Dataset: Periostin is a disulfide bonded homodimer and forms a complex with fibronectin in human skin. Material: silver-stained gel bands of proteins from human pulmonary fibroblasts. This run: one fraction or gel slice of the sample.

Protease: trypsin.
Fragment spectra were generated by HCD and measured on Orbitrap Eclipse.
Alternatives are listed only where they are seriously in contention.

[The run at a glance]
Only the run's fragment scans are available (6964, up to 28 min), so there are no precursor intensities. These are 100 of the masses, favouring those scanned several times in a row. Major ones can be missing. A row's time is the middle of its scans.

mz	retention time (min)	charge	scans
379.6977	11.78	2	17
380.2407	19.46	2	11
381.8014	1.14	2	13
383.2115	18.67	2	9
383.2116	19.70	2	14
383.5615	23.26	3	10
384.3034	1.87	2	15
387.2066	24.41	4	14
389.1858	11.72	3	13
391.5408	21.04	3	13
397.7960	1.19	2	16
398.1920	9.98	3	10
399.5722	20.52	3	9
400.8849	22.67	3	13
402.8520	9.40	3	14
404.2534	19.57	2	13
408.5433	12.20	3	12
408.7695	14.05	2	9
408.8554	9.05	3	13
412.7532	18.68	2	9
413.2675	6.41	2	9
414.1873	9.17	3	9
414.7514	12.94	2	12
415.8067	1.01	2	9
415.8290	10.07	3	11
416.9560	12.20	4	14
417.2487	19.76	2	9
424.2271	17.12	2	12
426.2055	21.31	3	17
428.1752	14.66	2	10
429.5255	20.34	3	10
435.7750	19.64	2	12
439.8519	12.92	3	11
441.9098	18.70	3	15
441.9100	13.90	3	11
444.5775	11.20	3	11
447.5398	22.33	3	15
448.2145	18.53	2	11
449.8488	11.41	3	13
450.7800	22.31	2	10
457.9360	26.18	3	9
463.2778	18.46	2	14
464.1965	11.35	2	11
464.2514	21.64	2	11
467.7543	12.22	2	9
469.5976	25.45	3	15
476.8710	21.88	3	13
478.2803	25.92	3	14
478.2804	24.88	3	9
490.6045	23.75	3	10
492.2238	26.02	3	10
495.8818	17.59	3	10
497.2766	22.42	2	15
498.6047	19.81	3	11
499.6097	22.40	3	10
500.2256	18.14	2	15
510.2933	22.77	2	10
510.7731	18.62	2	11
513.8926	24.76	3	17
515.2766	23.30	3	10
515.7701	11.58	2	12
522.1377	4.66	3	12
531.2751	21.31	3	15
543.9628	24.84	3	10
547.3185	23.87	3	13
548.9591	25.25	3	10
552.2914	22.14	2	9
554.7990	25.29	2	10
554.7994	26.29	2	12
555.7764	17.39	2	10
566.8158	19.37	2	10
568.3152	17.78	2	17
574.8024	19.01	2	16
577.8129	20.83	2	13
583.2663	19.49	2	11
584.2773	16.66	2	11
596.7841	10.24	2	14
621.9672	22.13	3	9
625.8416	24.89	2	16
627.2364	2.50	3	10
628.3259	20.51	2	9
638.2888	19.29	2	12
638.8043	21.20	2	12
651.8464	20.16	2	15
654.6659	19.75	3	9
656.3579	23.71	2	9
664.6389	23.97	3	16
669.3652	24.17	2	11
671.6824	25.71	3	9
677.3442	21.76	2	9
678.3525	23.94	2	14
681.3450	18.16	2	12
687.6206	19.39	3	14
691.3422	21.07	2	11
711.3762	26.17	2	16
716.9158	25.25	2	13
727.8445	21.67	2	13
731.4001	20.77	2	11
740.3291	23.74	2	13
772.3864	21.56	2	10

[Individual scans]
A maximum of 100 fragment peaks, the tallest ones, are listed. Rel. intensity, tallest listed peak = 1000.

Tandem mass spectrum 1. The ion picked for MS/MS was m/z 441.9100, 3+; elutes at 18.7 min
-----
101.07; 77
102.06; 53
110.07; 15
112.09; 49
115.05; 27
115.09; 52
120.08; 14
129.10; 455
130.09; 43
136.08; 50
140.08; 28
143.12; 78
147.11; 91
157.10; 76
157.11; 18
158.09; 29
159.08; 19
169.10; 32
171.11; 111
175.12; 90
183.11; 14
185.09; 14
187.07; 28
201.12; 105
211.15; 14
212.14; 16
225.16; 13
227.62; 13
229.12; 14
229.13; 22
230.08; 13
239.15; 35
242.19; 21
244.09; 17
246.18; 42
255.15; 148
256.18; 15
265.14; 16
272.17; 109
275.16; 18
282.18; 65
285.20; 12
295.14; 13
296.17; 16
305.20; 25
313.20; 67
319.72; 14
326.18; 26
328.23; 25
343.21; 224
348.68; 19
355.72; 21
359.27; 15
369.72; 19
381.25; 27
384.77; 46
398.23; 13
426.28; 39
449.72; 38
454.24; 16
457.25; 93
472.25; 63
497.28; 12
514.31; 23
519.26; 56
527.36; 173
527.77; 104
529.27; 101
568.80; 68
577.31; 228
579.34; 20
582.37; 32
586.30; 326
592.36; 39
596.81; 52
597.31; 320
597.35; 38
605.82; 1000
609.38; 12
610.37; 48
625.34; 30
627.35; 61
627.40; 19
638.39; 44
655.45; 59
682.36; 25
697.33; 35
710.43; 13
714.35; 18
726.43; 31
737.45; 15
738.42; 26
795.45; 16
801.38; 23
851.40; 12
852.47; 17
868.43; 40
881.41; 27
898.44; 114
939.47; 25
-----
Annotation: 175.12 is y1 +R, 272.17 is y2 +P, 343.21 is y3 +A, 472.25 is y4 +E, 529.27 is y5 +G, 265.14 is y5^2, 586.30 is y6 +G, 714.35 is y7 +Q, 801.38 is y8 +S, 898.44 is y9 +P, 449.72 is y9^2, 527.77 is y10^2 +R, 577.31 is y11^2 +V, 605.82 is y12^2 +G, 171.11 is b2 +LG, 426.28 is b4 +VR, 610.37 is b6 +PS, 738.42 is b7 +Q, 369.72 is b7^2, 795.45 is b8 +G, 398.23 is b8^2, 852.47 is b9 +G, 157.11 is y1-H2O, 158.09 is y1-NH3, 255.15 is y2-NH3, 326.18 is y3-NH3, 454.24 is y4-H2O, 227.62 is y4-H2O^2, 697.33 is y7-NH3, 348.68 is y7-H2O^2, 881.41 is y9-NH3, 519.26 is y10-NH3^2, 568.80 is y11-NH3^2, 596.81 is y12-H2O^2, 597.31 is y12-NH3^2, 592.36 is b6-H2O, 143.12 is a2, 242.19 is a3, 582.37 is a6, 115.05 is internal GG, 129.10 is internal GV-CO, 157.10 is internal GV, 159.08 is internal GE-CO, 169.10 is internal AP, 185.09 is internal PS, 187.07 is internal GE, 244.09 is internal GGE, 256.18 is internal VR, 313.20 is internal GVR, 101.07 is imm Q, 102.06 is imm E, 112.09 is imm R-NH3
Peptide: LGVRPSQGGEAPR
Estimated probability: 99%
Could also be: none
Source protein: Fibronectin (FN1, P02751)

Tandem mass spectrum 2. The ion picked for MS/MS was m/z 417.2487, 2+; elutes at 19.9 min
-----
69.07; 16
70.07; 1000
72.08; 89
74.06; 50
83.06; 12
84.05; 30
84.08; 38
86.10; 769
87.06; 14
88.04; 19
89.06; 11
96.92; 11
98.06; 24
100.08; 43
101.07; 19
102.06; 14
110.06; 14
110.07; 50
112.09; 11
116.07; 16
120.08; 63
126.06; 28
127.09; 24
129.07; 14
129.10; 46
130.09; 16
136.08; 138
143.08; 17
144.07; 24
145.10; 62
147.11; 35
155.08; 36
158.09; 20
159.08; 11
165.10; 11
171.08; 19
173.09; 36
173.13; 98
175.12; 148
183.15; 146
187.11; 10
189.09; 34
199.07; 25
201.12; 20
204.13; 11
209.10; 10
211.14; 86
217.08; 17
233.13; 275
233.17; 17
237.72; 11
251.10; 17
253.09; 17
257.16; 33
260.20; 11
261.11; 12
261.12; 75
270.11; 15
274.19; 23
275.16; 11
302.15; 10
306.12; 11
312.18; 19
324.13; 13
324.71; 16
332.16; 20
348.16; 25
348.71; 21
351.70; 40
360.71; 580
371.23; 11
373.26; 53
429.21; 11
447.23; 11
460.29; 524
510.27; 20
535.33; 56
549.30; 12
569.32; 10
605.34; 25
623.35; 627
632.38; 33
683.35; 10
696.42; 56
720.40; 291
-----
Annotation: 175.12 is y1 +R, 274.19 is y2 +V, 373.26 is y3 +V, 460.29 is y4 +S, 623.35 is y5 +Y, 312.18 is y5^2, 720.40 is y6 +P, 360.71 is y6^2, 211.14 is b2 +LP, 158.09 is y1-NH3, 257.16 is y2-NH3, 605.34 is y5-H2O, 351.70 is y6-H2O^2, 183.15 is a2, 187.11 is internal SV, 233.13 is internal PY-CO, 251.10 is internal YS, 261.12 is internal PY, 348.16 is internal PYS, 447.23 is internal PYSV, 70.07 is imm P, 72.08 is imm V, 86.10 is imm L/I, 112.09 is imm R-NH3, 136.08 is imm Y
Peptide: LPYSVVR
Estimated probability: 50%
Could also be: IPYSVVR (prob. 50%)
The I/L forms fit the peaks equally well.
Source protein: Complement C3 (C3, P01024) (or a close relative)

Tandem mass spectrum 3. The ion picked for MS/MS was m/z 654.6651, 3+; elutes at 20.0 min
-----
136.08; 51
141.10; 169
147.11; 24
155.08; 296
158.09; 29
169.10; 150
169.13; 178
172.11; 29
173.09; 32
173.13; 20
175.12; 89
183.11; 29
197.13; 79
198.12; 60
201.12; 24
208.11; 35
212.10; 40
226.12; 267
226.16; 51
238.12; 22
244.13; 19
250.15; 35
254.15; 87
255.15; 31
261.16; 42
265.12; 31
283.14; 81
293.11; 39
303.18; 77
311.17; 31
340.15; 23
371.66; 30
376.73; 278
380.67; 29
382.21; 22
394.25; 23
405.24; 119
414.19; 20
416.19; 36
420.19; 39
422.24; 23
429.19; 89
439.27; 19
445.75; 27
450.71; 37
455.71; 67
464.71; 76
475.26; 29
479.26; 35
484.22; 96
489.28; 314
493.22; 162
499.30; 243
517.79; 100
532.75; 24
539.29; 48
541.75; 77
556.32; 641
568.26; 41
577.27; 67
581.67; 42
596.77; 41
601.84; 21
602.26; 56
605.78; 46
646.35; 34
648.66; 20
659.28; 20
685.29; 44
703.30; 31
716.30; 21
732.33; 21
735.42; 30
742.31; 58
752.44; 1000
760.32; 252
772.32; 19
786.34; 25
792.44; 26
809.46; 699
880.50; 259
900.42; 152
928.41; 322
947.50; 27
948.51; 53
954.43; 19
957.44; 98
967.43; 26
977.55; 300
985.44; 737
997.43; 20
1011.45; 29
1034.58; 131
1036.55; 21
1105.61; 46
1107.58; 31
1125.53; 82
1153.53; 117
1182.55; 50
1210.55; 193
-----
Annotation: 175.12 is y1 +R, 303.18 is y3 +GA, 499.30 is y5 +PV, 250.15 is y5^2, 556.32 is y6 +G, 752.44 is y8 +PV, 376.73 is y8^2, 809.46 is y9 +G, 405.24 is y9^2, 880.50 is y10 +A, 977.55 is y11 +P, 489.28 is y11^2, 1034.58 is y12 +G, 517.79 is y12^2, 1105.61 is y13 +A, 601.84 is y14^2 +P, 416.19 is b4, 602.26 is b6 +GE, 703.30 is b7 +T, 760.32 is b8 +G, 380.67 is b8^2, 429.19 is b9^2 +P, 928.41 is b10 +A, 464.71 is b10^2, 985.44 is b11 +G, 493.22 is b11^2, 541.75 is b12^2 +P, 1153.53 is b13 +A, 577.27 is b13^2, 1210.55 is b14 +G, 605.78 is b14^2, 158.09 is y1-NH3, 539.29 is y6-NH3, 735.42 is y8-NH3, 792.44 is y9-NH3, 685.29 is b7-H2O, 742.31 is b8-H2O, 371.66 is b8-H2O^2, 420.19 is b9-H2O^2, 455.71 is b10-H2O^2, 967.43 is b11-H2O, 484.22 is b11-H2O^2, 532.75 is b12-H2O^2, 568.26 is b13-H2O^2, 596.77 is b14-H2O^2, 732.33 is a8, 900.42 is a10, 957.44 is a11, 1125.53 is a13, 1182.55 is a14, 648.66 is prec-H2O^3, 141.10 is internal PA-CO, 155.08 is internal GP, 169.10 is internal PA, 169.13 is internal PV-CO, 197.13 is internal PV, 226.12 is internal GPA, 254.15 is internal GPV, 283.14 is internal GPAG, 311.17 is internal GPVG, 422.24 is internal PAGPV, 479.26 is internal PAGPVG
Peptide: SGDRGETGPAGPAGPVGPVGAR
Estimated probability: 99%
Could also be: none
Source protein: Collagen alpha-1(I) chain (COL1A1, P02452)

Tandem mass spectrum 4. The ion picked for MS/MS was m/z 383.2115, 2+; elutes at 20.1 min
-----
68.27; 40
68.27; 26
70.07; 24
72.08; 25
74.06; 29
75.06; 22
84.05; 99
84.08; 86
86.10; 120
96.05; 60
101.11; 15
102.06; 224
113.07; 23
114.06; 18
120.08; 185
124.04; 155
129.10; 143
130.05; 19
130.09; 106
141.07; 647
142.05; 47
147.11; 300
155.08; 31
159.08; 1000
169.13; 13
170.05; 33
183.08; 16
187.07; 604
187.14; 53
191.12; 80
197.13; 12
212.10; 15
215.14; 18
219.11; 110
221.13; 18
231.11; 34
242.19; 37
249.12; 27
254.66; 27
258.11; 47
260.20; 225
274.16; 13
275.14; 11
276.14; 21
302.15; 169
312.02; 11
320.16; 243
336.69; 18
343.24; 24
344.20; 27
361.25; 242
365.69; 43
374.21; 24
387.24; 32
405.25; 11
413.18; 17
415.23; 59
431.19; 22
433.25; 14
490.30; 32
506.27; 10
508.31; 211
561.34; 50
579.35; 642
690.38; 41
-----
Annotation: 147.11 is y1 +K, 260.20 is y2 +L, 361.25 is y3 +T, 508.31 is y4 +F, 254.66 is y4^2, 579.35 is y5 +A, 187.07 is b2 +GE, 258.11 is b3 +A, 129.10 is y1-H2O, 130.09 is y1-NH3, 242.19 is y2-H2O, 343.24 is y3-H2O, 490.30 is y4-H2O, 561.34 is y5-H2O, 690.38 is y6-H2O, 159.08 is a2, 374.21 is prec-H2O^2, 187.14 is internal TL-CO, 191.12 is internal AF-CO, 197.13 is internal TL-H2O, 215.14 is internal TL, 219.11 is internal AF, 221.13 is internal FT-CO, 231.11 is internal FT-H2O, 249.12 is internal FT, 302.15 is internal AFT-H2O, 320.16 is internal AFT, 433.25 is internal AFTL, 74.06 is imm T, 84.05 is imm E-H2O, 84.08 is imm K-NH3, 86.10 is imm L/I, 101.11 is imm K, 102.06 is imm E, 120.08 is imm F
Peptide: GEAFTLK
Estimated probability: 98%
Could also be: none
Source protein: Alpha-2-macroglobulin (A2M, Q7SIH1, Bos taurus), a common contaminant

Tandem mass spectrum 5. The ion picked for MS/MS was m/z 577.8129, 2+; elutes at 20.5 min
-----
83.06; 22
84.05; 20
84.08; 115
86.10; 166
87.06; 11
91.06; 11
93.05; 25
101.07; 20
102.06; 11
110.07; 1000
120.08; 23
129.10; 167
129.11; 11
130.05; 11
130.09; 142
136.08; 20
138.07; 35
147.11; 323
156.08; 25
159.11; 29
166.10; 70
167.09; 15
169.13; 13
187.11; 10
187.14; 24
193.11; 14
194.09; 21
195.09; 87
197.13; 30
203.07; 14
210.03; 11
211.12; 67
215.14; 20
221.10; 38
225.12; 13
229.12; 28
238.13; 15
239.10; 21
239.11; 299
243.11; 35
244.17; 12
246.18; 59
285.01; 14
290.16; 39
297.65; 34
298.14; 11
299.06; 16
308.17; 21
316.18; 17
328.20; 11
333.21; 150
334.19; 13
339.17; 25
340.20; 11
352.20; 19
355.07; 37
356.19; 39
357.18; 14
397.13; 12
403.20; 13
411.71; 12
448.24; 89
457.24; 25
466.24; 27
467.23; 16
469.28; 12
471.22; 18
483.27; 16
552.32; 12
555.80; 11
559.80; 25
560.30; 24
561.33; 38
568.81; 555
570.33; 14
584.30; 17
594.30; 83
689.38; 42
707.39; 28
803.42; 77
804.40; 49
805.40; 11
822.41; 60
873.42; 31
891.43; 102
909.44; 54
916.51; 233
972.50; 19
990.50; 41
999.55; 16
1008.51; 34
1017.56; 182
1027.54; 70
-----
Annotation: 147.11 is y1 +K, 246.18 is y2 +V, 333.21 is y3 +S, 448.24 is y4 +D, 561.33 is y5 +I, 803.42 is y7 +NQ, 916.51 is y8 +L, 1017.56 is y9 +T, 239.11 is b2 +HT, 352.20 is b3 +L, 466.24 is b4 +N, 594.30 is b5 +Q, 297.65 is b5^2, 707.39 is b6 +I, 822.41 is b7 +D, 411.71 is b7^2, 909.44 is b8 +S, 1008.51 is b9 +V, 129.10 is y1-H2O, 130.09 is y1-NH3, 999.55 is y9-H2O, 221.10 is b2-H2O, 334.19 is b3-H2O, 804.40 is b7-H2O, 403.20 is b7-NH3^2, 891.43 is b8-H2O, 990.50 is b9-H2O, 211.12 is a2, 568.81 is prec-H2O^2, 159.11 is internal SV-CO, 187.11 is internal SV, 187.14 is internal TL-CO, 197.13 is internal TL-H2O, 203.07 is internal DS, 215.14 is internal TL, 229.12 is internal ID, 243.11 is internal NQ, 356.19 is internal LNQ, 357.18 is internal QID, 457.24 is internal TLNQ, 469.28 is internal LNQI, 471.22 is internal NQID, 84.05 is imm Q-NH3, 84.08 is imm K-NH3, 86.10 is imm L/I, 87.06 is imm N, 101.07 is imm Q, 110.07 is imm H
Peptide: HTLNQIDSVK
Estimated probability: 99%
Could also be: none
Source protein: Alpha-2-HS-glycoprotein (AHSG, P12763, Bos taurus), a common contaminant

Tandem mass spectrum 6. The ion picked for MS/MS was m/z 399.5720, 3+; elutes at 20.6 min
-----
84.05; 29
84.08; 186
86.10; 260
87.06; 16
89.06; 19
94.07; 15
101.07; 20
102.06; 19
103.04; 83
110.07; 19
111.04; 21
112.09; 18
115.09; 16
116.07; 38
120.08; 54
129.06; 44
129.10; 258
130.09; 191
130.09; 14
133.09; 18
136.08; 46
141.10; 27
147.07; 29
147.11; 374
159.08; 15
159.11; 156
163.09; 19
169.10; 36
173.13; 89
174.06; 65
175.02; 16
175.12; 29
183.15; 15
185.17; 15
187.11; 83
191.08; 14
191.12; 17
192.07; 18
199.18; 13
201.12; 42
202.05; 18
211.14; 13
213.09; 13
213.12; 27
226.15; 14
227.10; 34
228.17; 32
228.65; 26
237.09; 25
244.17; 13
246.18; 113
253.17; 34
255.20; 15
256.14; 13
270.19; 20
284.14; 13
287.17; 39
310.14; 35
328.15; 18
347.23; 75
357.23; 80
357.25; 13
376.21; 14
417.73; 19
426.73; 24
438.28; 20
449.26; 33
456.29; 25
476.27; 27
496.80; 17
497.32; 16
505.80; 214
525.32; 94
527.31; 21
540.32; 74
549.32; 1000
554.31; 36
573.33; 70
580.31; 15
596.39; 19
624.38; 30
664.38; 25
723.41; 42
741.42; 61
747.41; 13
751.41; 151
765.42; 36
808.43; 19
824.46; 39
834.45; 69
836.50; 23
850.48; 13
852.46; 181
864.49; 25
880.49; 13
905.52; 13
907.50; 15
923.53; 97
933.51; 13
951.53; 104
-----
Annotation: 147.11 is y1 +K, 246.18 is y2 +V, 347.23 is y3 +T, 476.27 is y4 +E, 573.33 is y5 +P, 287.17 is y5^2, 741.42 is y7 +PA, 449.26 is y8^2 +R, 505.80 is y9^2 +I, 549.32 is y10^2 +S, 187.11 is b2 +VS, 456.29 is b4 +IR, 228.65 is b4^2, 624.38 is b6 +PA, 850.48 is b8 +PE, 951.53 is b9 +T, 129.10 is y1-H2O, 130.09 is y1-NH3, 228.17 is y2-H2O, 880.49 is y8-NH3, 496.80 is y9-H2O^2, 540.32 is y10-H2O^2, 169.10 is b2-H2O, 438.28 is b4-H2O, 933.51 is b9-H2O, 159.11 is a2, 596.39 is a6, 923.53 is a9, 173.13 is internal SI-CO, 201.12 is internal SI, 227.10 is internal PE, 270.19 is internal IR, 310.14 is internal PET-H2O, 328.15 is internal PET, 357.23 is internal SIR, 84.05 is imm E-H2O, 84.08 is imm K-NH3, 86.10 is imm L/I, 102.06 is imm E, 112.09 is imm R-NH3
Peptide: VSIRPAPETVK
Estimated probability: 99%
Could also be: none
Source protein: Complement C3 (C3, Q2UVX4, Bos taurus), a common contaminant

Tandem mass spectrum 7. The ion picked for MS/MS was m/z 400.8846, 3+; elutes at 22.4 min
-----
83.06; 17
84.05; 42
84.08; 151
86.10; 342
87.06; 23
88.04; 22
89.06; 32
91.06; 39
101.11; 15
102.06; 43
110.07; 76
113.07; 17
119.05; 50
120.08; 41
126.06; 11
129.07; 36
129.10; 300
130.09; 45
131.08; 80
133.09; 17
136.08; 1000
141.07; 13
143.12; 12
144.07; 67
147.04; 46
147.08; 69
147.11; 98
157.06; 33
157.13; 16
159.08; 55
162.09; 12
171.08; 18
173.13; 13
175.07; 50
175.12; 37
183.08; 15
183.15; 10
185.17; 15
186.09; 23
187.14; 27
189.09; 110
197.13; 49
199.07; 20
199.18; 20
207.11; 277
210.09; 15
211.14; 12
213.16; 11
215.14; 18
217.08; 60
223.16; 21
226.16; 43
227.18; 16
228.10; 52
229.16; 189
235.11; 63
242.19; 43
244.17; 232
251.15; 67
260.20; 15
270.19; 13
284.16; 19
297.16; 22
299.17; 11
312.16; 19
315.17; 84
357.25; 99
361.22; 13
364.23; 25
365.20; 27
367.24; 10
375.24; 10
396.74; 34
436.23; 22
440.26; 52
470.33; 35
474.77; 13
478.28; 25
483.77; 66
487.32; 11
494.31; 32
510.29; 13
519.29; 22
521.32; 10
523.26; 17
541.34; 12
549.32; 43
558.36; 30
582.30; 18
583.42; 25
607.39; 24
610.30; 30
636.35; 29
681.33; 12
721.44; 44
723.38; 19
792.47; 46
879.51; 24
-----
Annotation: 147.11 is y1 +K, 244.17 is y2 +P, 357.25 is y3 +L, 494.31 is y4 +H, 607.39 is y5 +L, 721.44 is y6 +N, 361.22 is y6^2, 792.47 is y7 +A, 396.74 is y7^2, 879.51 is y8 +S, 440.26 is y8^2, 483.77 is y9^2 +S, 519.29 is y10^2 +A, 235.11 is b2 +YA, 129.10 is y1-H2O, 130.09 is y1-NH3, 226.16 is y2-H2O, 474.77 is y9-H2O^2, 510.29 is y10-H2O^2, 207.11 is a2, 131.08 is internal AS-CO, 141.07 is internal AS-H2O, 147.08 is internal SS-CO, 157.06 is internal SS-H2O, 159.08 is internal AS, 175.07 is internal SS, 183.15 is internal LP-CO, 186.09 is internal AN, 211.14 is internal LP, 223.16 is internal LH-CO, 251.15 is internal LH, 299.17 is internal ANL, 364.23 is internal LHL, 365.20 is internal NLH, 436.23 is internal ANLH, 478.28 is internal NLHL, 84.08 is imm K-NH3, 86.10 is imm L/I, 87.06 is imm N, 101.11 is imm K, 110.07 is imm H, 136.08 is imm Y
Peptide: YASSANLHLPK
Estimated probability: 99%
Could also be: none
Source protein: Alpha-1-antiproteinase (SERPINA1, P34955, Bos taurus), a common contaminant

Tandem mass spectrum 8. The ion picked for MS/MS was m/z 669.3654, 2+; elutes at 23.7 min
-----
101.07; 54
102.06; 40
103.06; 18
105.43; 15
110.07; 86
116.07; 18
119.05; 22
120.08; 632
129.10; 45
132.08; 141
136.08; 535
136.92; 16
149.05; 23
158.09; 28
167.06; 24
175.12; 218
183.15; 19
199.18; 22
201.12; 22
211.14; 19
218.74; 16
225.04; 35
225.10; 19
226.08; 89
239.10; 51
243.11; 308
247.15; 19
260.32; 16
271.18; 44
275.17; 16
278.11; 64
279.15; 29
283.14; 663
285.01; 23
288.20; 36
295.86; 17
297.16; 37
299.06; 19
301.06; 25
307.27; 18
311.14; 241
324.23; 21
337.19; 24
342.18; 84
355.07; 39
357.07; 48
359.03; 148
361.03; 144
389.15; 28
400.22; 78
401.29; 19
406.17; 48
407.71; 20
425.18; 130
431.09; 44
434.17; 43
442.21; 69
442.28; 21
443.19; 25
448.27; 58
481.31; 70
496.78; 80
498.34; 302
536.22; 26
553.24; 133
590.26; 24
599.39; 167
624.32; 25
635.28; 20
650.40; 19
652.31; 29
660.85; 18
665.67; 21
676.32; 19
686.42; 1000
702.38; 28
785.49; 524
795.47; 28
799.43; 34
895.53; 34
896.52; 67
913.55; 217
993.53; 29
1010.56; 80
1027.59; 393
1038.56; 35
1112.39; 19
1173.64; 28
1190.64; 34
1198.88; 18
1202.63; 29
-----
Annotation: 175.12 is y1 +R, 288.20 is y2 +L, 401.29 is y3 +L, 498.34 is y4 +P, 599.39 is y5 +T, 686.42 is y6 +S, 785.49 is y7 +V, 913.55 is y8 +Q, 1027.59 is y9 +N, 311.14 is b2 +FY, 425.18 is b3 +N, 553.24 is b4 +Q, 652.31 is b5 +V, 158.09 is y1-NH3, 271.18 is y2-NH3, 481.31 is y4-NH3, 895.53 is y8-H2O, 896.52 is y8-NH3, 448.27 is y8-H2O^2, 1010.56 is y9-NH3, 1173.64 is y10-NH3, 536.22 is b4-NH3, 635.28 is b5-NH3, 283.14 is a2, 624.32 is a5, 660.85 is prec-NH3^2, 183.15 is internal PL-CO, 211.14 is internal PL, 243.11 is internal NQ, 278.11 is internal YN, 324.23 is internal PLL, 342.18 is internal NQV, 406.17 is internal YNQ, 101.07 is imm Q, 120.08 is imm F, 136.08 is imm Y
Peptide: FYNQVSTPLLR
Estimated probability: 99%
Could also be: none
Source protein: Inter-alpha-trypsin inhibitor heavy chain H2 (ITIH2, P19823)

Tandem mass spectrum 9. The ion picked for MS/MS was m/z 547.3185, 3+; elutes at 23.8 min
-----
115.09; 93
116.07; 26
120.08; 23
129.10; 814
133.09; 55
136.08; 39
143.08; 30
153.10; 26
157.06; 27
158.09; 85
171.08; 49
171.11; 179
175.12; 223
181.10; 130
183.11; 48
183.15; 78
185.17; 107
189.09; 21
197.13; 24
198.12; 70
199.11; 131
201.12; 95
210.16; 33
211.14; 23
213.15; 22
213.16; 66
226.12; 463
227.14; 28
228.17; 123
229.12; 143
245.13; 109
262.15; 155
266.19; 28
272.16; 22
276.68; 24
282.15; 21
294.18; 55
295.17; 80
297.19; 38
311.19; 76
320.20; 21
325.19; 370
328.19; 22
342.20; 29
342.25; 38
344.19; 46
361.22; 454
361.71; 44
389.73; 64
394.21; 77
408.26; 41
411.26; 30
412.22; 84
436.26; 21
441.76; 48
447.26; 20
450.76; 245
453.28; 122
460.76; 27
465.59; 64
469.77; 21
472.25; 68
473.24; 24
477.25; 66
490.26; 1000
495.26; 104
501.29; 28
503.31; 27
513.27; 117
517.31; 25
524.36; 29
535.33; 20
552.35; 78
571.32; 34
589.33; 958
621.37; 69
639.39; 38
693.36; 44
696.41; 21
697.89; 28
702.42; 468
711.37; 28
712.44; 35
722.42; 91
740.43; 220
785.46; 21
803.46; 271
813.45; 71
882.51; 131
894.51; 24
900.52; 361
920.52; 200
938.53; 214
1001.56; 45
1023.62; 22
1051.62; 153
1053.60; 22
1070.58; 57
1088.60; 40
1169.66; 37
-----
Annotation: 175.12 is y1 +R, 262.15 is y2 +S, 361.22 is y3 +V, 490.26 is y4 +E, 589.33 is y5 +V, 295.17 is y5^2, 702.42 is y6 +L, 803.46 is y7 +T, 900.52 is y8 +P, 450.76 is y8^2, 1001.56 is y9 +T, 501.29 is y9^2, 1088.60 is y10 +S, 228.17 is b2 +KV, 453.28 is b4 +PQ, 227.14 is b4^2, 552.35 is b5 +V, 276.68 is b5^2, 639.39 is b6 +S, 320.20 is b6^2, 740.43 is b7 +T, 938.53 is b9 +PT, 469.77 is b9^2, 1051.62 is b10 +L, 158.09 is y1-NH3, 245.13 is y2-NH3, 344.19 is y3-NH3, 472.25 is y4-H2O, 473.24 is y4-NH3, 571.32 is y5-H2O, 785.46 is y7-H2O, 882.51 is y8-H2O, 441.76 is y8-H2O^2, 1070.58 is y10-H2O, 1169.66 is y11-H2O, 697.89 is y13-H2O^2, 210.16 is b2-H2O, 211.14 is b2-NH3, 436.26 is b4-NH3, 535.33 is b5-NH3, 621.37 is b6-H2O, 311.19 is b6-H2O^2, 722.42 is b7-H2O, 361.71 is b7-H2O^2, 920.52 is b9-H2O, 460.76 is b9-H2O^2, 517.31 is b10-H2O^2, 524.36 is a5, 712.44 is a7, 1023.62 is a10, 171.08 is internal ST-H2O, 171.11 is internal TP-CO, 181.10 is internal TP-H2O, 185.17 is internal LV-CO, 189.09 is internal ST, 197.13 is internal VP, 198.12 is internal PQ-CO, 199.11 is internal TP, 201.12 is internal VE-CO, 213.16 is internal LV, 226.12 is internal PQ, 229.12 is internal VE, 325.19 is internal VPQ, 328.19 is internal VEV, 342.20 is internal LVE, 411.26 is internal PTLV, 412.22 is internal PQVS, 513.27 is internal PQVST
Peptide: KVPQVSTPTLVEVSR
Estimated probability: 99%
Could also be: none
Source protein: Albumin (ALB, P02768)

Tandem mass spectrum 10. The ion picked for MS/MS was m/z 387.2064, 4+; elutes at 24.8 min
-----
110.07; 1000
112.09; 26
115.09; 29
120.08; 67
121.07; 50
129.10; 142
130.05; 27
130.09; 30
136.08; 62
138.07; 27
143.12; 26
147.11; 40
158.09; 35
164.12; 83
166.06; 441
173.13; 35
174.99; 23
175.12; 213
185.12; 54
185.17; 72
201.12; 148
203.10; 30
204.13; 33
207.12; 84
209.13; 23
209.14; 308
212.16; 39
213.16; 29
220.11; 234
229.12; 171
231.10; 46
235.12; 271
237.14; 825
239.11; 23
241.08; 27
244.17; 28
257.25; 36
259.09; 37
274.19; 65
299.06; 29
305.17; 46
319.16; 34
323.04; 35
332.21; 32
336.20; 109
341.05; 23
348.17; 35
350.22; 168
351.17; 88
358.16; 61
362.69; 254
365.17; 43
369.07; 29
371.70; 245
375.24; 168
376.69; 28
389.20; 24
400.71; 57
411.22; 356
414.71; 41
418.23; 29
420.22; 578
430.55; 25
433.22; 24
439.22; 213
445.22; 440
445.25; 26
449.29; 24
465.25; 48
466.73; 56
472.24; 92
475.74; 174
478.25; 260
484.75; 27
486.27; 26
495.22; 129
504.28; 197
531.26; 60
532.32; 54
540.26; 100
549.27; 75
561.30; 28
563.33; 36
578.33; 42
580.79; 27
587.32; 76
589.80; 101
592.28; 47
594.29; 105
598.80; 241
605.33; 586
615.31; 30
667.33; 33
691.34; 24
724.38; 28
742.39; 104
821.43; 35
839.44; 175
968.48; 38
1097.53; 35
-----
Annotation: 175.12 is y1 +R, 274.19 is y2 +V, 375.24 is y3 +T, 504.28 is y4 +E, 605.33 is y5 +T, 742.39 is y6 +H, 371.70 is y6^2, 839.44 is y7 +P, 420.22 is y7^2, 968.48 is y8 +E, 484.75 is y8^2, 1097.53 is y9 +E, 549.27 is y9^2, 598.80 is y10^2 +V, 667.33 is y11^2 +H, 445.22 is y11^3, 478.25 is y12^3 +V, 213.16 is b2 +LV, 350.22 is b3 +H, 449.29 is b4 +V, 578.33 is b5 +E, 158.09 is y1-NH3, 486.27 is y4-H2O, 587.32 is y5-H2O, 724.38 is y6-H2O, 362.69 is y6-H2O^2, 821.43 is y7-H2O, 411.22 is y7-H2O^2, 475.74 is y8-H2O^2, 540.26 is y9-H2O^2, 589.80 is y10-H2O^2, 332.21 is b3-H2O, 185.17 is a2, 173.13 is internal TV-CO, 201.12 is internal TV, 203.10 is internal TE-CO, 207.12 is internal PH-CO, 209.14 is internal VH-CO, 229.12 is internal VE, 231.10 is internal TE, 235.12 is internal PH, 237.14 is internal VH, 239.11 is internal HT, 241.08 is internal EE-H2O, 259.09 is internal EE, 336.20 is internal VHV, 358.16 is internal VEE, 465.25 is internal VHVE, 495.22 is internal HVEE, 110.07 is imm H, 112.09 is imm R-NH3
Peptide: LVHVEEPHTETVR
Estimated probability: 99%
Could also be: none
Source protein: Alpha-2-macroglobulin (A2M, P01023)

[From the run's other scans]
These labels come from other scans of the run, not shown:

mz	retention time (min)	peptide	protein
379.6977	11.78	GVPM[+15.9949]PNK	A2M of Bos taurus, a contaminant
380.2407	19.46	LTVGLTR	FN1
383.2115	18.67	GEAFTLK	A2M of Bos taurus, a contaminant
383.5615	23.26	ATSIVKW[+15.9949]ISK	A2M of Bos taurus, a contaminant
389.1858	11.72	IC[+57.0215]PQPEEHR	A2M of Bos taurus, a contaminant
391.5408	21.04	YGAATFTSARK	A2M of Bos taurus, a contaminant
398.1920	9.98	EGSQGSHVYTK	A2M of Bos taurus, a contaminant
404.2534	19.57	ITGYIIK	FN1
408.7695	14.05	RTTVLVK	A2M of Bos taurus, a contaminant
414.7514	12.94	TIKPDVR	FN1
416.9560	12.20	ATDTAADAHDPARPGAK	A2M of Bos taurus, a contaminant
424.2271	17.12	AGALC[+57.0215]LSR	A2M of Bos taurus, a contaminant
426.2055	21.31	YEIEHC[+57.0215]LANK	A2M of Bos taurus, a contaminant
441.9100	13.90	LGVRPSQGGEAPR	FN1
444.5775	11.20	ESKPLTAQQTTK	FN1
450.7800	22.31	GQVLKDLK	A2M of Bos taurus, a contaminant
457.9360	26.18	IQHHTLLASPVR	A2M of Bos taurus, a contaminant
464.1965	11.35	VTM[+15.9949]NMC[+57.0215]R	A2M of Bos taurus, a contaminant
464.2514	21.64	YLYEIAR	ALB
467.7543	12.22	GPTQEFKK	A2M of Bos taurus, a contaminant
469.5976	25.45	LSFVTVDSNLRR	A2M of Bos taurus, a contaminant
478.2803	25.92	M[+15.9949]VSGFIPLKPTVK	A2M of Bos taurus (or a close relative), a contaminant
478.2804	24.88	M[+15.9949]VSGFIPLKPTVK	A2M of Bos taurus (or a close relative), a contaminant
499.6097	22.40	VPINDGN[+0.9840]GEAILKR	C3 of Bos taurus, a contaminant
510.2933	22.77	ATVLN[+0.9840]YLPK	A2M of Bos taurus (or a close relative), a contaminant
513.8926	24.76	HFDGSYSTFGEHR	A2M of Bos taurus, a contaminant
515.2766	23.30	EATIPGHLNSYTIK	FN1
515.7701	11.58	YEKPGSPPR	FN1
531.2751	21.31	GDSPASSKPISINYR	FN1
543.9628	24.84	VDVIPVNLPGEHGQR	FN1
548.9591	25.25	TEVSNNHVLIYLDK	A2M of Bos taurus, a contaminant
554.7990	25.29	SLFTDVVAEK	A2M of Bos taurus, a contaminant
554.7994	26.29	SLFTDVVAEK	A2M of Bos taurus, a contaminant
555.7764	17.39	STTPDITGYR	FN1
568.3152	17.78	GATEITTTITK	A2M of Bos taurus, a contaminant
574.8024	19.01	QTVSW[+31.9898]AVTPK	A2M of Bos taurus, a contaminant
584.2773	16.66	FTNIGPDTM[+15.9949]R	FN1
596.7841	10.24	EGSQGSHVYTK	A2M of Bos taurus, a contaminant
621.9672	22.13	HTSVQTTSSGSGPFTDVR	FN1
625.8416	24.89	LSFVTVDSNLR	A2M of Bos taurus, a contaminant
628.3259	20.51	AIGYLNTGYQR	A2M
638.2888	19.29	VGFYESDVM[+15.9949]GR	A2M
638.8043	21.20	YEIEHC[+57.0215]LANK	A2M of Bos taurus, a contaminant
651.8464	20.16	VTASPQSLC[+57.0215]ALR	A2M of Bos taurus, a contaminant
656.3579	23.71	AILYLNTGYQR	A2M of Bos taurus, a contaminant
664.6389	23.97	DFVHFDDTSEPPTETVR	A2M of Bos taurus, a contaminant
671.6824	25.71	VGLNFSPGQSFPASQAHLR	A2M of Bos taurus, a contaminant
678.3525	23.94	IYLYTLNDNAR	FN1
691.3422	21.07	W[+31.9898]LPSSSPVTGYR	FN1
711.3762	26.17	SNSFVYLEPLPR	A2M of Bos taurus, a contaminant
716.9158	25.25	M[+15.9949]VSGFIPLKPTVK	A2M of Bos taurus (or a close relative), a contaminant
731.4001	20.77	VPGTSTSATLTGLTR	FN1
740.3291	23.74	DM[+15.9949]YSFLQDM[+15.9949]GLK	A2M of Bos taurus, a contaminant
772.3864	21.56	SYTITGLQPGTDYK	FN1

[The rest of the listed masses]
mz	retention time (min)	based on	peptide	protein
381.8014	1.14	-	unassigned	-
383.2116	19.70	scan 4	GEAFTLK	A2M of Bos taurus, a contaminant
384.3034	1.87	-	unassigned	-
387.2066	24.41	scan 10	LVHVEEPHTETVR	A2M
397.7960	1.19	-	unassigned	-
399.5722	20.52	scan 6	VSIRPAPETVK	C3 of Bos taurus, a contaminant
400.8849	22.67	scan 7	YASSANLHLPK	SERPINA1 of Bos taurus, a contaminant
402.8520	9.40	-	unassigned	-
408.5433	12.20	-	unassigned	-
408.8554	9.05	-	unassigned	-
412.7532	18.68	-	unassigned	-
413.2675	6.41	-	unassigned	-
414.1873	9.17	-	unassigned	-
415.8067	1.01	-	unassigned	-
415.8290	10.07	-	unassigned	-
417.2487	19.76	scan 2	LPYSVVR (I or L uncertain)	C3 (or a close relative)
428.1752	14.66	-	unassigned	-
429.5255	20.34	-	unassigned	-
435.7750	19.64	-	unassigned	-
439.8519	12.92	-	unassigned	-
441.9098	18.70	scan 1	LGVRPSQGGEAPR	FN1
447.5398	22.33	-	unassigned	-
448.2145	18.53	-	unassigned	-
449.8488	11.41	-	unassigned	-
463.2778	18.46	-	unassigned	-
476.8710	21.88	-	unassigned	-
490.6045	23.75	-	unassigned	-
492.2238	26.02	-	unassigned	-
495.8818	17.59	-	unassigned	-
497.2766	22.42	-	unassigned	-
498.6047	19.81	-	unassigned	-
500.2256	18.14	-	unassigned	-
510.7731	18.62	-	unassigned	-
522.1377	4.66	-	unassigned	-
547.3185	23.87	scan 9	KVPQVSTPTLVEVSR	ALB
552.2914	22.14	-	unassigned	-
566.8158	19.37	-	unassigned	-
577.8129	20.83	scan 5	HTLNQIDSVK	AHSG of Bos taurus, a contaminant
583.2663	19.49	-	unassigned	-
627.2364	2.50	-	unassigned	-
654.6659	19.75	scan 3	SGDRGETGPAGPAGPVGPVGAR	COL1A1
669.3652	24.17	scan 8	FYNQVSTPLLR	ITIH2
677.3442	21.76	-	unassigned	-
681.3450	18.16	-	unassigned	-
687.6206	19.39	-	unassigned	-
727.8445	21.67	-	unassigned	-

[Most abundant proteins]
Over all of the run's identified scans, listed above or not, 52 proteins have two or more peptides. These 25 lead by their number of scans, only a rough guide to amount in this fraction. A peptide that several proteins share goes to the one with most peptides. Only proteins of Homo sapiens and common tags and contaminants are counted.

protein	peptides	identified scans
Alpha-2-macroglobulin (A2M, Q7SIH1, Bos taurus), a common contaminant	99	1452
Fibronectin (FN1, P02751)	47	342
Alpha-2-macroglobulin (A2M, P01023)	20	124
Trypsin (P00761, Sus scrofa), a common contaminant	3	114
Collagen alpha-1(I) chain (COL1A1, P02452)	27	93
Complement C3 (C3, Q2UVX4, Bos taurus), a common contaminant	27	79
Latent-transforming growth factor beta-binding protein 2 (LTBP2, Q14767)	14	62
Collagen alpha-2(I) chain (COL1A2, P08123)	22	60
Albumin (ALB, P02769, Bos taurus), a common contaminant	11	50
Collagen alpha-1(XII) chain (COL12A1, Q99715)	23	43
Collagen alpha-3(VI) chain (COL6A3, P12111)	24	39
Keratin, type II cytoskeletal 1 (KRT1, P04264), a common contaminant	16	37
Inter-alpha-trypsin inhibitor heavy chain H2 (ITIH2, P19823)	8	37
Alpha-2-HS-glycoprotein (AHSG, P12763, Bos taurus), a common contaminant	7	37
Collagen alpha-1(VI) chain (COL6A1, P12109)	11	34
Alpha-1-antiproteinase (SERPINA1, P34955, Bos taurus), a common contaminant	8	33
Albumin (ALB, P02768)	4	33
Laminin subunit beta-1 (LAMB1, P07942)	17	30
Laminin subunit gamma-1 (LAMC1, P11047)	11	28
Complement C3 (C3, P01024)	6	26
Keratin, type I cytoskeletal 10 (KRT10, P13645), a common contaminant	11	23
Keratin, type I cytoskeletal 9 (KRT9, P35527), a common contaminant	7	20
Keratin, type II cytoskeletal 2 epidermal (KRT2, P35908), a common contaminant	9	19
Periostin (POSTN, Q15063)	8	16
Glypican-1 (GPC1, P35052)	5	15